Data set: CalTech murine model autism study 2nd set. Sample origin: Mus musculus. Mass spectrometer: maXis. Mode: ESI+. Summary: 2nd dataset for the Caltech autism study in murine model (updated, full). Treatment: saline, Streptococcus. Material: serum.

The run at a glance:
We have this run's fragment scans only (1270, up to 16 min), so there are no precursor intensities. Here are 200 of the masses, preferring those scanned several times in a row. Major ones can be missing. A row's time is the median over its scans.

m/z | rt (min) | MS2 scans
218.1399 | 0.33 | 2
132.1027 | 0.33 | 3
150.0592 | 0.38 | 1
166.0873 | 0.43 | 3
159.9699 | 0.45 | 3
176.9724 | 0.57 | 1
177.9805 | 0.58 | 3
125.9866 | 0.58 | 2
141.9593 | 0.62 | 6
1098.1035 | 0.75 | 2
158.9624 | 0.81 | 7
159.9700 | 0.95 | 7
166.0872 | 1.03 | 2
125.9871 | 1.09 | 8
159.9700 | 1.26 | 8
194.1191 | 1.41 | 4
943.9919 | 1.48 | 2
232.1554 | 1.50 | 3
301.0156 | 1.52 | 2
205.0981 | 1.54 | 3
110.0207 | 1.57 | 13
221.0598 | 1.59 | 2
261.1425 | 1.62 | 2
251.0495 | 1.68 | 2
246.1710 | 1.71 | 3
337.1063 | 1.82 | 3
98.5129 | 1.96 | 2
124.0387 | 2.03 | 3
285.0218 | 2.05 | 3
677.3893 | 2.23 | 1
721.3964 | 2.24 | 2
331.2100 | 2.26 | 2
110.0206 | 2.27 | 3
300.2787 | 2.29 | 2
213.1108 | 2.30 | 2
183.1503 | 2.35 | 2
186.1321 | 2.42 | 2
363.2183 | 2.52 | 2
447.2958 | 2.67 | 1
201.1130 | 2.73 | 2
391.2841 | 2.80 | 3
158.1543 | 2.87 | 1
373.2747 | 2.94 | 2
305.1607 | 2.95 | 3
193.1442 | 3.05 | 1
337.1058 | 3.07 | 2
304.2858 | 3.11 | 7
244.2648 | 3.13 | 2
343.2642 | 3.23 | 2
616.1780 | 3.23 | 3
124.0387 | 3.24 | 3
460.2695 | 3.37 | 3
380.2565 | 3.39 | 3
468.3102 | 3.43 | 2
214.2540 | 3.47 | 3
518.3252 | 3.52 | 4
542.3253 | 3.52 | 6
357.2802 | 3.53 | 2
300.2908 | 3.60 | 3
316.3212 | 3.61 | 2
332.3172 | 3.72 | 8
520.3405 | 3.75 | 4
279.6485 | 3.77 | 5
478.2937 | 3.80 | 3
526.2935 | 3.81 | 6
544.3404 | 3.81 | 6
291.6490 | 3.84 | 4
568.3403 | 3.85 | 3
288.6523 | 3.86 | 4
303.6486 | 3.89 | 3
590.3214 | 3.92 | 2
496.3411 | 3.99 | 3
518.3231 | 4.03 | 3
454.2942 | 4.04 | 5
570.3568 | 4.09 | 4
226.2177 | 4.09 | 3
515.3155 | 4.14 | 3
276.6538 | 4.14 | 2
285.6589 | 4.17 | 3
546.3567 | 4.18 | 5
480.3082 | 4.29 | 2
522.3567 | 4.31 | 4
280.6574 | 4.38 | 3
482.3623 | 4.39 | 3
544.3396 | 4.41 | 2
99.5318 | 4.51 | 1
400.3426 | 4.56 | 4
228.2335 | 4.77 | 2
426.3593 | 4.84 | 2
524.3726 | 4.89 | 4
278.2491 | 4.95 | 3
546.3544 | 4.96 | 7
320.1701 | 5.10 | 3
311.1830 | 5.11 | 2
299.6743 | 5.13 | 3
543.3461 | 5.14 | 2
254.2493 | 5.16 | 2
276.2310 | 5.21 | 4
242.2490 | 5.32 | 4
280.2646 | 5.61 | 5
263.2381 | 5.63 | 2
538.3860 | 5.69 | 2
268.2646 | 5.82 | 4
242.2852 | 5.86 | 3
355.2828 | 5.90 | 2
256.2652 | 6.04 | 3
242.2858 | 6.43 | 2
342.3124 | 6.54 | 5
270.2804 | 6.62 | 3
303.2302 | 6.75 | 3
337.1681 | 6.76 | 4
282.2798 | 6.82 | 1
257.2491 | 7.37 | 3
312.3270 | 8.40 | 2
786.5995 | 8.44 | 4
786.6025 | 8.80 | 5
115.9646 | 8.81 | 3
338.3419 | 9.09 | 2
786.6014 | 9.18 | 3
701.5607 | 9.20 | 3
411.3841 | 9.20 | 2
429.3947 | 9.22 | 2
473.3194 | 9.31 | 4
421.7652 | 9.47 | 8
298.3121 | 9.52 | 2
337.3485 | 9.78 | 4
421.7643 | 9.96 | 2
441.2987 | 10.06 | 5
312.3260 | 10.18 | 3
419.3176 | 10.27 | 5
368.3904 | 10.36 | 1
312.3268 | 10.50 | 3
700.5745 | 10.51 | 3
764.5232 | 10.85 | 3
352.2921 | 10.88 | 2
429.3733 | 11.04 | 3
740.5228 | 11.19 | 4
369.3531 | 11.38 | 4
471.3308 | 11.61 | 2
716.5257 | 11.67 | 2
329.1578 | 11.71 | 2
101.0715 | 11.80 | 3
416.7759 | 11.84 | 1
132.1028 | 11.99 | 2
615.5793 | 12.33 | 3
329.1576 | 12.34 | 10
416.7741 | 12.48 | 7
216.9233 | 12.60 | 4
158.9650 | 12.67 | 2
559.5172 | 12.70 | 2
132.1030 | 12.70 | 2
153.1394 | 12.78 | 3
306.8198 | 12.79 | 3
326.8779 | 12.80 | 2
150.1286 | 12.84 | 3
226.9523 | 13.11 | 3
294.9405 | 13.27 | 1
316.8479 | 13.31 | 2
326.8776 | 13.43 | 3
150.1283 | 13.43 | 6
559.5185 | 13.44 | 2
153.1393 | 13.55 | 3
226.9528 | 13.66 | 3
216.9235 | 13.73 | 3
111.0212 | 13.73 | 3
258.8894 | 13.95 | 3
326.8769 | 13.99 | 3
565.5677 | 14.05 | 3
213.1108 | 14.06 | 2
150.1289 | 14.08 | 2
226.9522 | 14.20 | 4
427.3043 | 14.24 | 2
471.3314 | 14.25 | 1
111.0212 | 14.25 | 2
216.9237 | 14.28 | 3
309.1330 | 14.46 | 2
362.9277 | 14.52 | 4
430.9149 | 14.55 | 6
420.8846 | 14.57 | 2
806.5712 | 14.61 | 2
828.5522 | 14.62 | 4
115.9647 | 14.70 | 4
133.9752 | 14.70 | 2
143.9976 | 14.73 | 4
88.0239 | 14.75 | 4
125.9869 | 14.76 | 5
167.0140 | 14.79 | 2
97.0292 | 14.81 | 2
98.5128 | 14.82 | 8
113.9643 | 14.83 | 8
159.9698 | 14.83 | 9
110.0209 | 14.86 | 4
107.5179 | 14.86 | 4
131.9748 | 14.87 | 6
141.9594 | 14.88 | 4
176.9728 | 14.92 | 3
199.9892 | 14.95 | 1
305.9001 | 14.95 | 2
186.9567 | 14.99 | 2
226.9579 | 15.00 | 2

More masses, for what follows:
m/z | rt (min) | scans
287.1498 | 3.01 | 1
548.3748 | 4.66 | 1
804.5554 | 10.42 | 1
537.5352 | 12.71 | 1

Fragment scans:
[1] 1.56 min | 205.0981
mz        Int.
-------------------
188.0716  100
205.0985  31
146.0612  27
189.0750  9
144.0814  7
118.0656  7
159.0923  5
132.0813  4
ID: [M+H]+, C11H12N2O2, c1cccc2c(CC(N)C(=O)O)c[nH]c12, Tryptophan [level 2] The isomer O=C(O)CNCc1c[nH]c2ccccc12 fits about as well. (Organoheterocyclic compounds > Indoles and derivatives).
Peak assignments:
205.0985: precursor
188.0716: C11H10NO2+
159.0923: C10H11N2+
146.0612: C9H8NO+
144.0814: C10H10N+
132.0813: C9H10N+
118.0656: C8H8N+

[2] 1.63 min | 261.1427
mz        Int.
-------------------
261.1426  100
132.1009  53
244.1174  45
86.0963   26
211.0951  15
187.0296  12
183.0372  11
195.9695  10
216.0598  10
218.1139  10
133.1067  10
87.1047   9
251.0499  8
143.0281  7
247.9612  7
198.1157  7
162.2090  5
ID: Likely gamma-Glutamylleucine, CC(C)CC(NC(=O)CCC(N)C(=O)O)C(=O)O or a close isomer (C11H20N2O5, [M+H]+). Likely class: Carboxylic acids and derivatives. This scan alone may not settle the call.
Peak assignments:
261.1426: precursor
244.1174: C11H18NO5+
132.1009: C6H14NO2+
86.0963: C5H12N+
Structure candidates for C11H20N2O5 [M+H]+, most likely first:
0.36 gamma-Glutamylleucine, CC(C)CC(NC(=O)CCC(N)C(=O)O)C(=O)O
0.15 gamma-Glu-Ile, CCC(C)C(NC(=O)CCC(N)C(=O)O)C(=O)O
0.03 2-[[(4S)-4-amino-4-carboxybutanoyl]amino]hexanoic acid, CCCCC(NC(=O)CCC(N)C(=O)O)C(=O)O
0.46 something else

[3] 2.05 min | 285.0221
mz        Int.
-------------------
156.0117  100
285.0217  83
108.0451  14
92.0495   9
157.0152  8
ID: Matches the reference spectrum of Sulfachloropyridazine. Formula C10H9ClN4O2S, ion [M+H]+, structure Nc1ccc(S(=O)(=O)Nc2ccc(Cl)nn2)cc1. Alternative with the same formula: Sulfaclozine (Nc1ccc(S(=O)(=O)Nc2cncc(Cl)n2)cc1). Class: Benzenoids / Benzene and substituted derivatives.
Peak assignments:
285.0217: precursor
156.0117: C6H6NO2S+
108.0451: C6H6NO+
92.0495: C6H6N+

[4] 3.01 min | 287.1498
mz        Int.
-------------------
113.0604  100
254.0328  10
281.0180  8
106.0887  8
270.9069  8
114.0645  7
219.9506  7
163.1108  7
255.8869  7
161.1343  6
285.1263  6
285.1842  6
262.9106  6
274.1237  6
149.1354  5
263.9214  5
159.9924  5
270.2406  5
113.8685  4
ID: [M+H]+ of C14H22O6; best candidate, uncertain: C=C(C)C(=O)OCCOCCOCCOC(=O)C(=C)C. This scan alone may not settle the call.
Peak assignments:
163.1108: C11H15O+
113.0604: C6H9O2+
Structure candidates for C14H22O6 [M+H]+, most likely first:
0.68 C=C(C)C(=O)OCCOCCOCCOC(=O)C(=C)C
0.32 something else

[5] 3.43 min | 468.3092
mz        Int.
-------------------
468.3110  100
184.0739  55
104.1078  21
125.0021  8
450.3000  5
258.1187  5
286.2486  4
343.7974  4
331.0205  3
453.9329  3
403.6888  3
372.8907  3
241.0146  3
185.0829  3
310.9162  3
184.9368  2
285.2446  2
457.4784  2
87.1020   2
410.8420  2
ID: lysophosphatidylcholine; LPC 14:0; C22H46NO7P; [M+H]+.
Peak assignments:
468.3110: precursor
450.3000: C22H45NO6P+
285.2446: C17H33O3+
184.0739: C5H15NO4P+
104.1078: C5H14NO+

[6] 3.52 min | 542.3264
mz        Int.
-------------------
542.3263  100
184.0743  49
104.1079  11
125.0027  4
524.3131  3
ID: lysophosphatidylcholine; LPC 20:5; C28H48NO7P; [M+H]+.
Peak assignments:
542.3263: precursor
524.3131: C28H47NO6P+
184.0743: C5H15NO4P+
104.1079: C5H14NO+

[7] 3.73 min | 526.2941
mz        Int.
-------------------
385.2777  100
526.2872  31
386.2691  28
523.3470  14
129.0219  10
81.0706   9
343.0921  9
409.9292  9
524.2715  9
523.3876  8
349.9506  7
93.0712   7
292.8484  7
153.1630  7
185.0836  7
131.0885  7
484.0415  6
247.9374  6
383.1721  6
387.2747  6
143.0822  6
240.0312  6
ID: LPE 22:6, C27H44NO7P, [M+H]+; lysophosphatidylethanolamine by its class-specific fragments.
Peak assignments:
343.0921: C15H20O7P+
153.1630: C11H21+
93.0712: C7H9+
81.0706: C6H9+

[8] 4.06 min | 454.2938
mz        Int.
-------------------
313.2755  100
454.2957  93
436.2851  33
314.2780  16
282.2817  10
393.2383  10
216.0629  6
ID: lysophosphatidylethanolamine; LPE 16:0; C21H44NO7P; [M+H]+.
Peak assignments:
454.2957: precursor
436.2851: C21H43NO6P+
393.2383: C19H38O6P+
313.2755: C19H37O3+
282.2817: C18H36NO+
216.0629: C5H15NO6P+

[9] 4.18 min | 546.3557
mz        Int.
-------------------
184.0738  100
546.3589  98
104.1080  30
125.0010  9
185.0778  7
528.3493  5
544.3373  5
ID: Fragments are those of a lysophosphatidylcholine. Mass fits LPC 20:3, C28H52NO7P, as [M+H]+.
Peak assignments:
546.3589: precursor
528.3493: C28H51NO6P+
184.0738: C5H15NO4P+
125.0010: C2H6O4P+
104.1080: C5H14NO+

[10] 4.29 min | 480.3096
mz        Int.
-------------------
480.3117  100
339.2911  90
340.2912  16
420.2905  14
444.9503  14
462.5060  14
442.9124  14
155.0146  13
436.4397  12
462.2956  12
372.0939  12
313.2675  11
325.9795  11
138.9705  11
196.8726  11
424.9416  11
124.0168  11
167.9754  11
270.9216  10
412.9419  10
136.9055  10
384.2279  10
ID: Fragments are those of a lysophosphatidylethanolamine. Mass fits LPE 18:1, C23H46NO7P, as [M+H]+.
Peak assignments:
480.3117: precursor
462.2956: C23H45NO6P+
420.2905: C21H43NO5P+
339.2911: C21H39O3+
124.0168: C2H7NO3P+

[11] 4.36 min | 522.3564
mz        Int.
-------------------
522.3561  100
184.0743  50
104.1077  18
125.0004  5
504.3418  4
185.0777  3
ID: Fragments are those of a lysophosphatidylcholine. Mass fits LPC 18:1, C26H52NO7P, as [M+H]+. Double-bond position and branching are not determined.
Peak assignments:
522.3561: precursor
504.3418: C26H51NO6P+
184.0743: C5H15NO4P+
125.0004: C2H6O4P+
104.1077: C5H14NO+

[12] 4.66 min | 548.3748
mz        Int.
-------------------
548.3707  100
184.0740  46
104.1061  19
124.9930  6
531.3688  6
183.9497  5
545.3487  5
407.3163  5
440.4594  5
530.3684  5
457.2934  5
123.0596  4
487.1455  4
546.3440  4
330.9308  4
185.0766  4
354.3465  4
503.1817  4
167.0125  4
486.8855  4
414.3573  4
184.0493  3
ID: Fragments are those of a lysophosphatidylcholine. Mass fits LPC 20:2, C28H54NO7P, as [M+H]+. Double-bond position and branching are not determined.
Peak assignments:
548.3707: precursor
457.2934: C24H44NO5P+•
414.3573: C24H48NO4+
407.3163: C25H43O4+
184.0740: C5H15NO4P+
104.1061: C5H14NO+

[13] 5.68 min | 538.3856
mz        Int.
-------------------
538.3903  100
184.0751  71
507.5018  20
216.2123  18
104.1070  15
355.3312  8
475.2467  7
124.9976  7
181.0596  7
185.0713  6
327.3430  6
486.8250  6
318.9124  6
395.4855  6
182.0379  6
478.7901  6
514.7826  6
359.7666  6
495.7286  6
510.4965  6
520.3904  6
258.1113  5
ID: Level 3: LPC 19:0 | C27H56NO7P | [M+H]+.
Peak assignments:
538.3903: precursor
104.1070: C5H14NO+

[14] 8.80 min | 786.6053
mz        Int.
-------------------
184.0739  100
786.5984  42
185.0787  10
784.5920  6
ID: Level 3: PC 36:2 | C44H84NO8P | [M+H]+.
Peak assignments:
786.5984: precursor
184.0739: C5H15NO4P+

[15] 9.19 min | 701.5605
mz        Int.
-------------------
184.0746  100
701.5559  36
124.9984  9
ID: Level 3: SM 34:2;O2 | C39H77N2O6P | [M+H]+. Sum composition; the individual chains are not resolved.
Peak assignments:
701.5559: precursor
124.9984: C4HN2O3+

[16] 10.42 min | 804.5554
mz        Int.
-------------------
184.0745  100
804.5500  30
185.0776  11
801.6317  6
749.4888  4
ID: Likely the lipid PC 38:7 (C46H78NO8P, [M+H]+).
Peak assignments:
804.5500: precursor
184.0745: C5H15NO4P+

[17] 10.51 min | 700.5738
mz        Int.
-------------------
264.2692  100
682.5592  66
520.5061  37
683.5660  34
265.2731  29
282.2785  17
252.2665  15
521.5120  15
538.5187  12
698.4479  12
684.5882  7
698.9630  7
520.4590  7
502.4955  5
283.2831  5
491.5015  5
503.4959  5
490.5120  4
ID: [M+H]+ of HexCer 18:1;O2/16:0, C40H77NO8 (rule-based lipid annotation).
Peak assignments:
682.5592: C40H76NO7+
538.5187: C34H68NO3+
520.5061: C34H66NO2+
520.4590: C29H62NO6+
502.4955: C34H64NO+
282.2785: C18H36NO+
264.2692: C18H34N+

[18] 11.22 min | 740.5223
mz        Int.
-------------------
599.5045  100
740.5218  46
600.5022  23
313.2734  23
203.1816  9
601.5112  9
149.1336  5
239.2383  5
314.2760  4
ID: Lipid: PE 36:4 (C41H74NO8P, [M+H]+). Sum composition; the individual chains are not resolved.
Peak assignments:
740.5218: precursor
600.5022: C38H66NO4+
599.5045: C39H67O4+
313.2734: C19H37O3+
239.2383: C16H31O+
149.1336: C11H17+

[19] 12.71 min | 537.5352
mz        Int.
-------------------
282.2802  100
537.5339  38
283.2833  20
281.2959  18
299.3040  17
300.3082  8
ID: [M+H]+ of C34H68N2O2; a weak lead is N-[2-(hexadecanoylamino)ethyl]hexadecanamide, CCCCCCCCCCCCCCCC(=O)NCCNC(=O)CCCCCCCCCCCCCCC or something close to it. This scan alone may not settle the call.
Peak assignments:
537.5339: precursor
299.3040: C18H39N2O+
282.2802: C18H36NO+
281.2959: C18H37N2+

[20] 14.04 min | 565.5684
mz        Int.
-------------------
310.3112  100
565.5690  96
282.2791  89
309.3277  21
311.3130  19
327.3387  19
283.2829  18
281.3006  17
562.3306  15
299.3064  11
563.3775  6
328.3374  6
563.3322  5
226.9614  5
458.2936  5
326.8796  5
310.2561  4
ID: Likely N-[2-(hexadecanoylamino)ethyl]octadecanamide, CCCCCCCCCCCCCCCCCC(=O)NCCNC(=O)CCCCCCCCCCCCCCC or a close isomer (C36H72N2O2, [M+H]+). Likely class: Fatty Acyls. This scan alone may not settle the call.
Peak assignments:
565.5690: precursor
327.3387: C20H43N2O+
310.3112: C20H40NO+
309.3277: C20H41N2+
299.3064: C18H39N2O+
282.2791: C18H36NO+

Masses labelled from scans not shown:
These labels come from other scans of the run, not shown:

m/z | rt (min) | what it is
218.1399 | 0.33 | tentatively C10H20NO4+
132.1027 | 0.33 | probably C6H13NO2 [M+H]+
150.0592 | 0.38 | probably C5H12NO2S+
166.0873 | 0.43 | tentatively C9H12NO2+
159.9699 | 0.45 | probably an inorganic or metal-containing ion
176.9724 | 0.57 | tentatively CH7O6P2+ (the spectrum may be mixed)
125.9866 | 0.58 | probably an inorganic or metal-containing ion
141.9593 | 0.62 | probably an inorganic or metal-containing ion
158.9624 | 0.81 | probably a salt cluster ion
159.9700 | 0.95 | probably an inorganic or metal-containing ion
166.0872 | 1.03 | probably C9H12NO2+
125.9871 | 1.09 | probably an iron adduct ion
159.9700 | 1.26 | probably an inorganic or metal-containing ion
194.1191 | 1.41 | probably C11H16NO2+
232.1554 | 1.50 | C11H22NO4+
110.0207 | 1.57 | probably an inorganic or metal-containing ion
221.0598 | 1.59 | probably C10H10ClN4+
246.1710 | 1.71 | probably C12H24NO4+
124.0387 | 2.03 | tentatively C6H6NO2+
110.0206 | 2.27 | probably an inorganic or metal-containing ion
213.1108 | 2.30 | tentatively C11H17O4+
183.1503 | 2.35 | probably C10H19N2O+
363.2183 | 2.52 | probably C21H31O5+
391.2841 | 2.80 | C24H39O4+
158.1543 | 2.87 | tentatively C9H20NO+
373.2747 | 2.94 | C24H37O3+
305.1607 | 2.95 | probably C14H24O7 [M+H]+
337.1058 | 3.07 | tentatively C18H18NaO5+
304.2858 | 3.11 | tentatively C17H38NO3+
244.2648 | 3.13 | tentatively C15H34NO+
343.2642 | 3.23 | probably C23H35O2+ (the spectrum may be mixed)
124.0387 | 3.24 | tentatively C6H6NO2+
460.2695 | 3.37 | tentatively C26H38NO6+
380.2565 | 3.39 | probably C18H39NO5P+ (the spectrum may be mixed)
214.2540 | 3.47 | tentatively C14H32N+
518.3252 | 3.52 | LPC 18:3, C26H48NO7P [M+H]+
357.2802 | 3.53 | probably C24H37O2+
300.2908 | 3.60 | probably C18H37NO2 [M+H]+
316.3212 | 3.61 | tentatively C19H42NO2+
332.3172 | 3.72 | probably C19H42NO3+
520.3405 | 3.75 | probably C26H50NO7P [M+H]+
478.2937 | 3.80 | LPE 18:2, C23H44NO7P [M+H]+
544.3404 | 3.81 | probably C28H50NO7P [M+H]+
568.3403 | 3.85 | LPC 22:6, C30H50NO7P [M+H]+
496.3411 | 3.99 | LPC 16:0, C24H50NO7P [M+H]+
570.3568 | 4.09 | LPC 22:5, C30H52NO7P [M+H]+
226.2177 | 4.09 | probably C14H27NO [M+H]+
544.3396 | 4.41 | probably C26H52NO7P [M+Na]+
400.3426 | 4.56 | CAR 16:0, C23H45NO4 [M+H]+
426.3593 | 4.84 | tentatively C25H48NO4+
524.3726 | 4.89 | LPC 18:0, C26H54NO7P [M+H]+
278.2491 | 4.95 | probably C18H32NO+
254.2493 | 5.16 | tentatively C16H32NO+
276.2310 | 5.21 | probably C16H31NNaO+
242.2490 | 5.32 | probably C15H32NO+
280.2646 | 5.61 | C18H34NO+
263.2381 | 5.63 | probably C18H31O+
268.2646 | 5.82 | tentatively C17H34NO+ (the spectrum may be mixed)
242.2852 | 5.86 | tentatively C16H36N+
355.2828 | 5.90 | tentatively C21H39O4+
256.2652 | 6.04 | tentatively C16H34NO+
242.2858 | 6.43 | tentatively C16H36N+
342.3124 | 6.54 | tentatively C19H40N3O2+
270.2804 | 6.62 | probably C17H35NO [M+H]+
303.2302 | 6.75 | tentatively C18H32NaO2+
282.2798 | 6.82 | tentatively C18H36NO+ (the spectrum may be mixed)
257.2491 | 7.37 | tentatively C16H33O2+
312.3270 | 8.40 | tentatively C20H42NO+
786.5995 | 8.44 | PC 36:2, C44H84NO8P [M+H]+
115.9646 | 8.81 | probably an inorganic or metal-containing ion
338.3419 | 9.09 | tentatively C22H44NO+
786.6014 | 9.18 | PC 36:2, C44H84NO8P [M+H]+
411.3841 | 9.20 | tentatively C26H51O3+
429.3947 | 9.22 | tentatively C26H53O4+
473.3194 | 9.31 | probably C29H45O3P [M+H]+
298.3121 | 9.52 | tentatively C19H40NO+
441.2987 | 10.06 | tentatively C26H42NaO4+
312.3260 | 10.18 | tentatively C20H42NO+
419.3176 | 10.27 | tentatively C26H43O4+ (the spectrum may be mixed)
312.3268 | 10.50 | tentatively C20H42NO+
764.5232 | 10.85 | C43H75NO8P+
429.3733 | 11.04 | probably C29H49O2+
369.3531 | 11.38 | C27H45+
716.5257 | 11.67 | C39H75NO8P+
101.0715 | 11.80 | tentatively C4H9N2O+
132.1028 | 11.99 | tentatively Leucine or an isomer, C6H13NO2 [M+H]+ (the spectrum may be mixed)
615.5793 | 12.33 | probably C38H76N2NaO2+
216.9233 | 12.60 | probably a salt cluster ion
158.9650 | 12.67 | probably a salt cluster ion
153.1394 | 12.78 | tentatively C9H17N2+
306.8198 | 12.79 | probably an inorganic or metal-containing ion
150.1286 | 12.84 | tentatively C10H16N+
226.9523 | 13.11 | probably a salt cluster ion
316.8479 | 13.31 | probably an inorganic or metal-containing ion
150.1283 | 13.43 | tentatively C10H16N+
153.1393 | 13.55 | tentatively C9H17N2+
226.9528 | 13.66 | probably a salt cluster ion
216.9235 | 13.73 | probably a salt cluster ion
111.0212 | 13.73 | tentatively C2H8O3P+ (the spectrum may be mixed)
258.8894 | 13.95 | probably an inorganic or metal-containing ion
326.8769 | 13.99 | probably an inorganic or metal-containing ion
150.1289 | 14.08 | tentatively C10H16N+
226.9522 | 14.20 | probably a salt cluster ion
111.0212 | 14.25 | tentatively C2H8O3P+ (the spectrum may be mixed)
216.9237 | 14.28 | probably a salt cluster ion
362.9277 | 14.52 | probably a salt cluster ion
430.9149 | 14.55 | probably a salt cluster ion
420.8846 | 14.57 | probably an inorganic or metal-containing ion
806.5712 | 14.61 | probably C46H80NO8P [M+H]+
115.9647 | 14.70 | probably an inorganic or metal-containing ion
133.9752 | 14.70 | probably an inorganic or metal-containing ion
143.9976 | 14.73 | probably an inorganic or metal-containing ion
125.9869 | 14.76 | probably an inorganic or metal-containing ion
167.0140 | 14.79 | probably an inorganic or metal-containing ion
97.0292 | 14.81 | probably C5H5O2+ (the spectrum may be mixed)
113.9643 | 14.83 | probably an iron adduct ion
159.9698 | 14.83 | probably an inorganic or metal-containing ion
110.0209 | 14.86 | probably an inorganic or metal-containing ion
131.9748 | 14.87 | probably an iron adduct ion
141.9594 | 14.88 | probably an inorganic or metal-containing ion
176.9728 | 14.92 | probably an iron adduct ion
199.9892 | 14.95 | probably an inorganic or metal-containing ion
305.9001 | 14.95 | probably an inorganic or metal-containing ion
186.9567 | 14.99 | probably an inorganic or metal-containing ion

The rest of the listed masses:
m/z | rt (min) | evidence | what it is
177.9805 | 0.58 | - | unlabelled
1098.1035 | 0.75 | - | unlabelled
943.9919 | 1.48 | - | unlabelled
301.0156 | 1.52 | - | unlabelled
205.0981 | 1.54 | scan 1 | putatively Tryptophan or an isomer, C11H12N2O2 [M+H]+
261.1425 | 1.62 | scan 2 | likely gamma-Glutamylleucine or an isomer, C11H20N2O5 [M+H]+
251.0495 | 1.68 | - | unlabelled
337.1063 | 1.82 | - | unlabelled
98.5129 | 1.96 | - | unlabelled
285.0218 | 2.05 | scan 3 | putatively Sulfachloropyridazine or an isomer, C10H9ClN4O2S [M+H]+, often an added standard
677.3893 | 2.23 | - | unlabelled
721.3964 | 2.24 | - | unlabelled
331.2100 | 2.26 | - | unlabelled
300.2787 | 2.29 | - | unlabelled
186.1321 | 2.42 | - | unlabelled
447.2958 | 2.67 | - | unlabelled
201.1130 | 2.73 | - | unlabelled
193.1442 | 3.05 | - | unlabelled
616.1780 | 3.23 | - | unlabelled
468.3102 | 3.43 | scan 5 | LPC 14:0, C22H46NO7P [M+H]+
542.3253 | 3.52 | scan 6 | LPC 20:5, C28H48NO7P [M+H]+
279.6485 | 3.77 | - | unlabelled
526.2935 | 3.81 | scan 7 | LPE 22:6, C27H44NO7P [M+H]+
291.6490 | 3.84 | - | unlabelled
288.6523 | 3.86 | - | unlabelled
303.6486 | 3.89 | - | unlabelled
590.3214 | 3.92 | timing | probably [M+Na]+ of the molecule that gives 568.3403 (LPC 22:6)
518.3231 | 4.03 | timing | probably [M+Na]+ of the molecule that gives 496.3411 (LPC 16:0)
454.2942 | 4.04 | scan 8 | LPE 16:0, C21H44NO7P [M+H]+
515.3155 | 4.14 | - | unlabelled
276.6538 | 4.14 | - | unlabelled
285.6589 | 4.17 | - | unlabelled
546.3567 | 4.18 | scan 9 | LPC 20:3, C28H52NO7P [M+H]+
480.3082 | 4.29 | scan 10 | LPE 18:1, C23H46NO7P [M+H]+
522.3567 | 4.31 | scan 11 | LPC 18:1, C26H52NO7P [M+H]+
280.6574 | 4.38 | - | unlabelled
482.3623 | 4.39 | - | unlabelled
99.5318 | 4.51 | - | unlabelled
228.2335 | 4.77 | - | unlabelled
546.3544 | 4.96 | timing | probably [M+Na]+ of the molecule that gives 524.3726 (LPC 18:0)
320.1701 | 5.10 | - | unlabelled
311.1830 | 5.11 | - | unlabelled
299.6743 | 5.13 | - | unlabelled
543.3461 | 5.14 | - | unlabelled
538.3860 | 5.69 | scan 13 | LPC 19:0, C27H56NO7P [M+H]+
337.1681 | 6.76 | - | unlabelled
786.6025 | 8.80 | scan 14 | PC 36:2, C44H84NO8P [M+H]+
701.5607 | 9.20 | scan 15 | SM 34:2;O2, C39H77N2O6P [M+H]+
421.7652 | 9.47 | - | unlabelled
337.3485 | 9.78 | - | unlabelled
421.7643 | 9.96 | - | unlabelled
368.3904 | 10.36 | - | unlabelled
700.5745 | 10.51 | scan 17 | HexCer 18:1;O2/16:0, C40H77NO8 [M+H]+
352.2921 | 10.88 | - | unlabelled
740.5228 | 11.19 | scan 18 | PE 36:4, C41H74NO8P [M+H]+
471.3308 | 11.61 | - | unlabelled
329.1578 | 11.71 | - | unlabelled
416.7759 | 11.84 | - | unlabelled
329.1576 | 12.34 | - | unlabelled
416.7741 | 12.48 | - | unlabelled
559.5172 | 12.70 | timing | probably [M+Na]+ of the molecule that gives 537.5352 (tentatively N-[2-(hexadecanoylamino)ethyl]hexadecanamide or an isomer), usually a lab contaminant
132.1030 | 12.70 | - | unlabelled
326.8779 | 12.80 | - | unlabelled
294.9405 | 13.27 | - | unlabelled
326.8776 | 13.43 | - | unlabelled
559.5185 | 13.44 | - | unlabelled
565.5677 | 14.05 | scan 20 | likely N-[2-(hexadecanoylamino)ethyl]octadecanamide or an isomer, C36H72N2O2 [M+H]+, usually a lab contaminant
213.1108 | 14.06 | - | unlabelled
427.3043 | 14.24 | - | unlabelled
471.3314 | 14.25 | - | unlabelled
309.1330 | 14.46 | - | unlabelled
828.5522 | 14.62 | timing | probably [M+Na]+ of the molecule that gives 806.5712 (C46H80NO8P)
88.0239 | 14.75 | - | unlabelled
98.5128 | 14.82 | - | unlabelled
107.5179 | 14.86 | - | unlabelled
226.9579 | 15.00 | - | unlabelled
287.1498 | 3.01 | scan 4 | tentatively C=C(C)C(=O)OCCOCCOCCOC(=O)C(=C)C, C14H22O6 [M+H]+, usually a lab contaminant
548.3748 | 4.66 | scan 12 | LPC 20:2, C28H54NO7P [M+H]+
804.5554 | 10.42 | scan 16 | likely PC 38:7, C46H78NO8P [M+H]+
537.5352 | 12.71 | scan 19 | tentatively N-[2-(hexadecanoylamino)ethyl]hexadecanamide or an isomer, C34H68N2O2 [M+H]+, usually a lab contaminant

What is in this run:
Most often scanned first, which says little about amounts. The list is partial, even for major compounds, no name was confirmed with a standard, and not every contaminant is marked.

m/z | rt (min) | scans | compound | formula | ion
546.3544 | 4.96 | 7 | LPC 18:0 | C26H54NO7P | probably [M+Na]+
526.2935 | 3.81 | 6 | LPE 22:6 | C27H44NO7P | [M+H]+
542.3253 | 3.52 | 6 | LPC 20:5 | C28H48NO7P | [M+H]+
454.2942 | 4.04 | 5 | LPE 16:0 | C21H44NO7P | [M+H]+
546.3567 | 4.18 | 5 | LPC 20:3 | C28H52NO7P | [M+H]+
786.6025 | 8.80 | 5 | PC 36:2 | C44H84NO8P | [M+H]+
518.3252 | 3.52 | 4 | LPC 18:3 | C26H48NO7P | [M+H]+
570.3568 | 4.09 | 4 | LPC 22:5 | C30H52NO7P | [M+H]+
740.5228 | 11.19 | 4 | PE 36:4 | C41H74NO8P | [M+H]+
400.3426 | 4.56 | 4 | CAR 16:0 | C23H45NO4 | [M+H]+
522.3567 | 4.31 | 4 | LPC 18:1 | C26H52NO7P | [M+H]+
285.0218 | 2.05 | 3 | putatively Sulfachloropyridazine or an isomer, often an added standard | C10H9ClN4O2S | [M+H]+
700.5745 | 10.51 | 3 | HexCer 18:1;O2/16:0 | C40H77NO8 | [M+H]+
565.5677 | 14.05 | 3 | likely N-[2-(hexadecanoylamino)ethyl]octadecanamide or an isomer, usually a lab contaminant | C36H72N2O2 | [M+H]+
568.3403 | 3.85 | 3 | LPC 22:6 | C30H50NO7P | [M+H]+
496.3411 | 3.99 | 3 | LPC 16:0 | C24H50NO7P | [M+H]+
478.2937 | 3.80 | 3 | LPE 18:2 | C23H44NO7P | [M+H]+
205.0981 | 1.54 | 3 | putatively Tryptophan or an isomer | C11H12N2O2 | [M+H]+
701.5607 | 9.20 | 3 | SM 34:2;O2 | C39H77N2O6P | [M+H]+
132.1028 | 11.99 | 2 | tentatively Leucine or an isomer (the spectrum may be mixed) | C6H13NO2 | [M+H]+
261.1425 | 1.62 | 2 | likely gamma-Glutamylleucine or an isomer | C11H20N2O5 | [M+H]+
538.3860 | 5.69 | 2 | LPC 19:0 | C27H56NO7P | [M+H]+
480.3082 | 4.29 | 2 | LPE 18:1 | C23H46NO7P | [M+H]+
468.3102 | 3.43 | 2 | LPC 14:0 | C22H46NO7P | [M+H]+
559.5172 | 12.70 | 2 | tentatively N-[2-(hexadecanoylamino)ethyl]hexadecanamide or an isomer, usually a lab contaminant | C34H68N2O2 | probably [M+Na]+
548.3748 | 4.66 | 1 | LPC 20:2 | C28H54NO7P | [M+H]+
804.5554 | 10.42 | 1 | likely PC 38:7 | C46H78NO8P | [M+H]+
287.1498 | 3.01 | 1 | tentatively C=C(C)C(=O)OCCOCCOCCOC(=O)C(=C)C, usually a lab contaminant | C14H22O6 | [M+H]+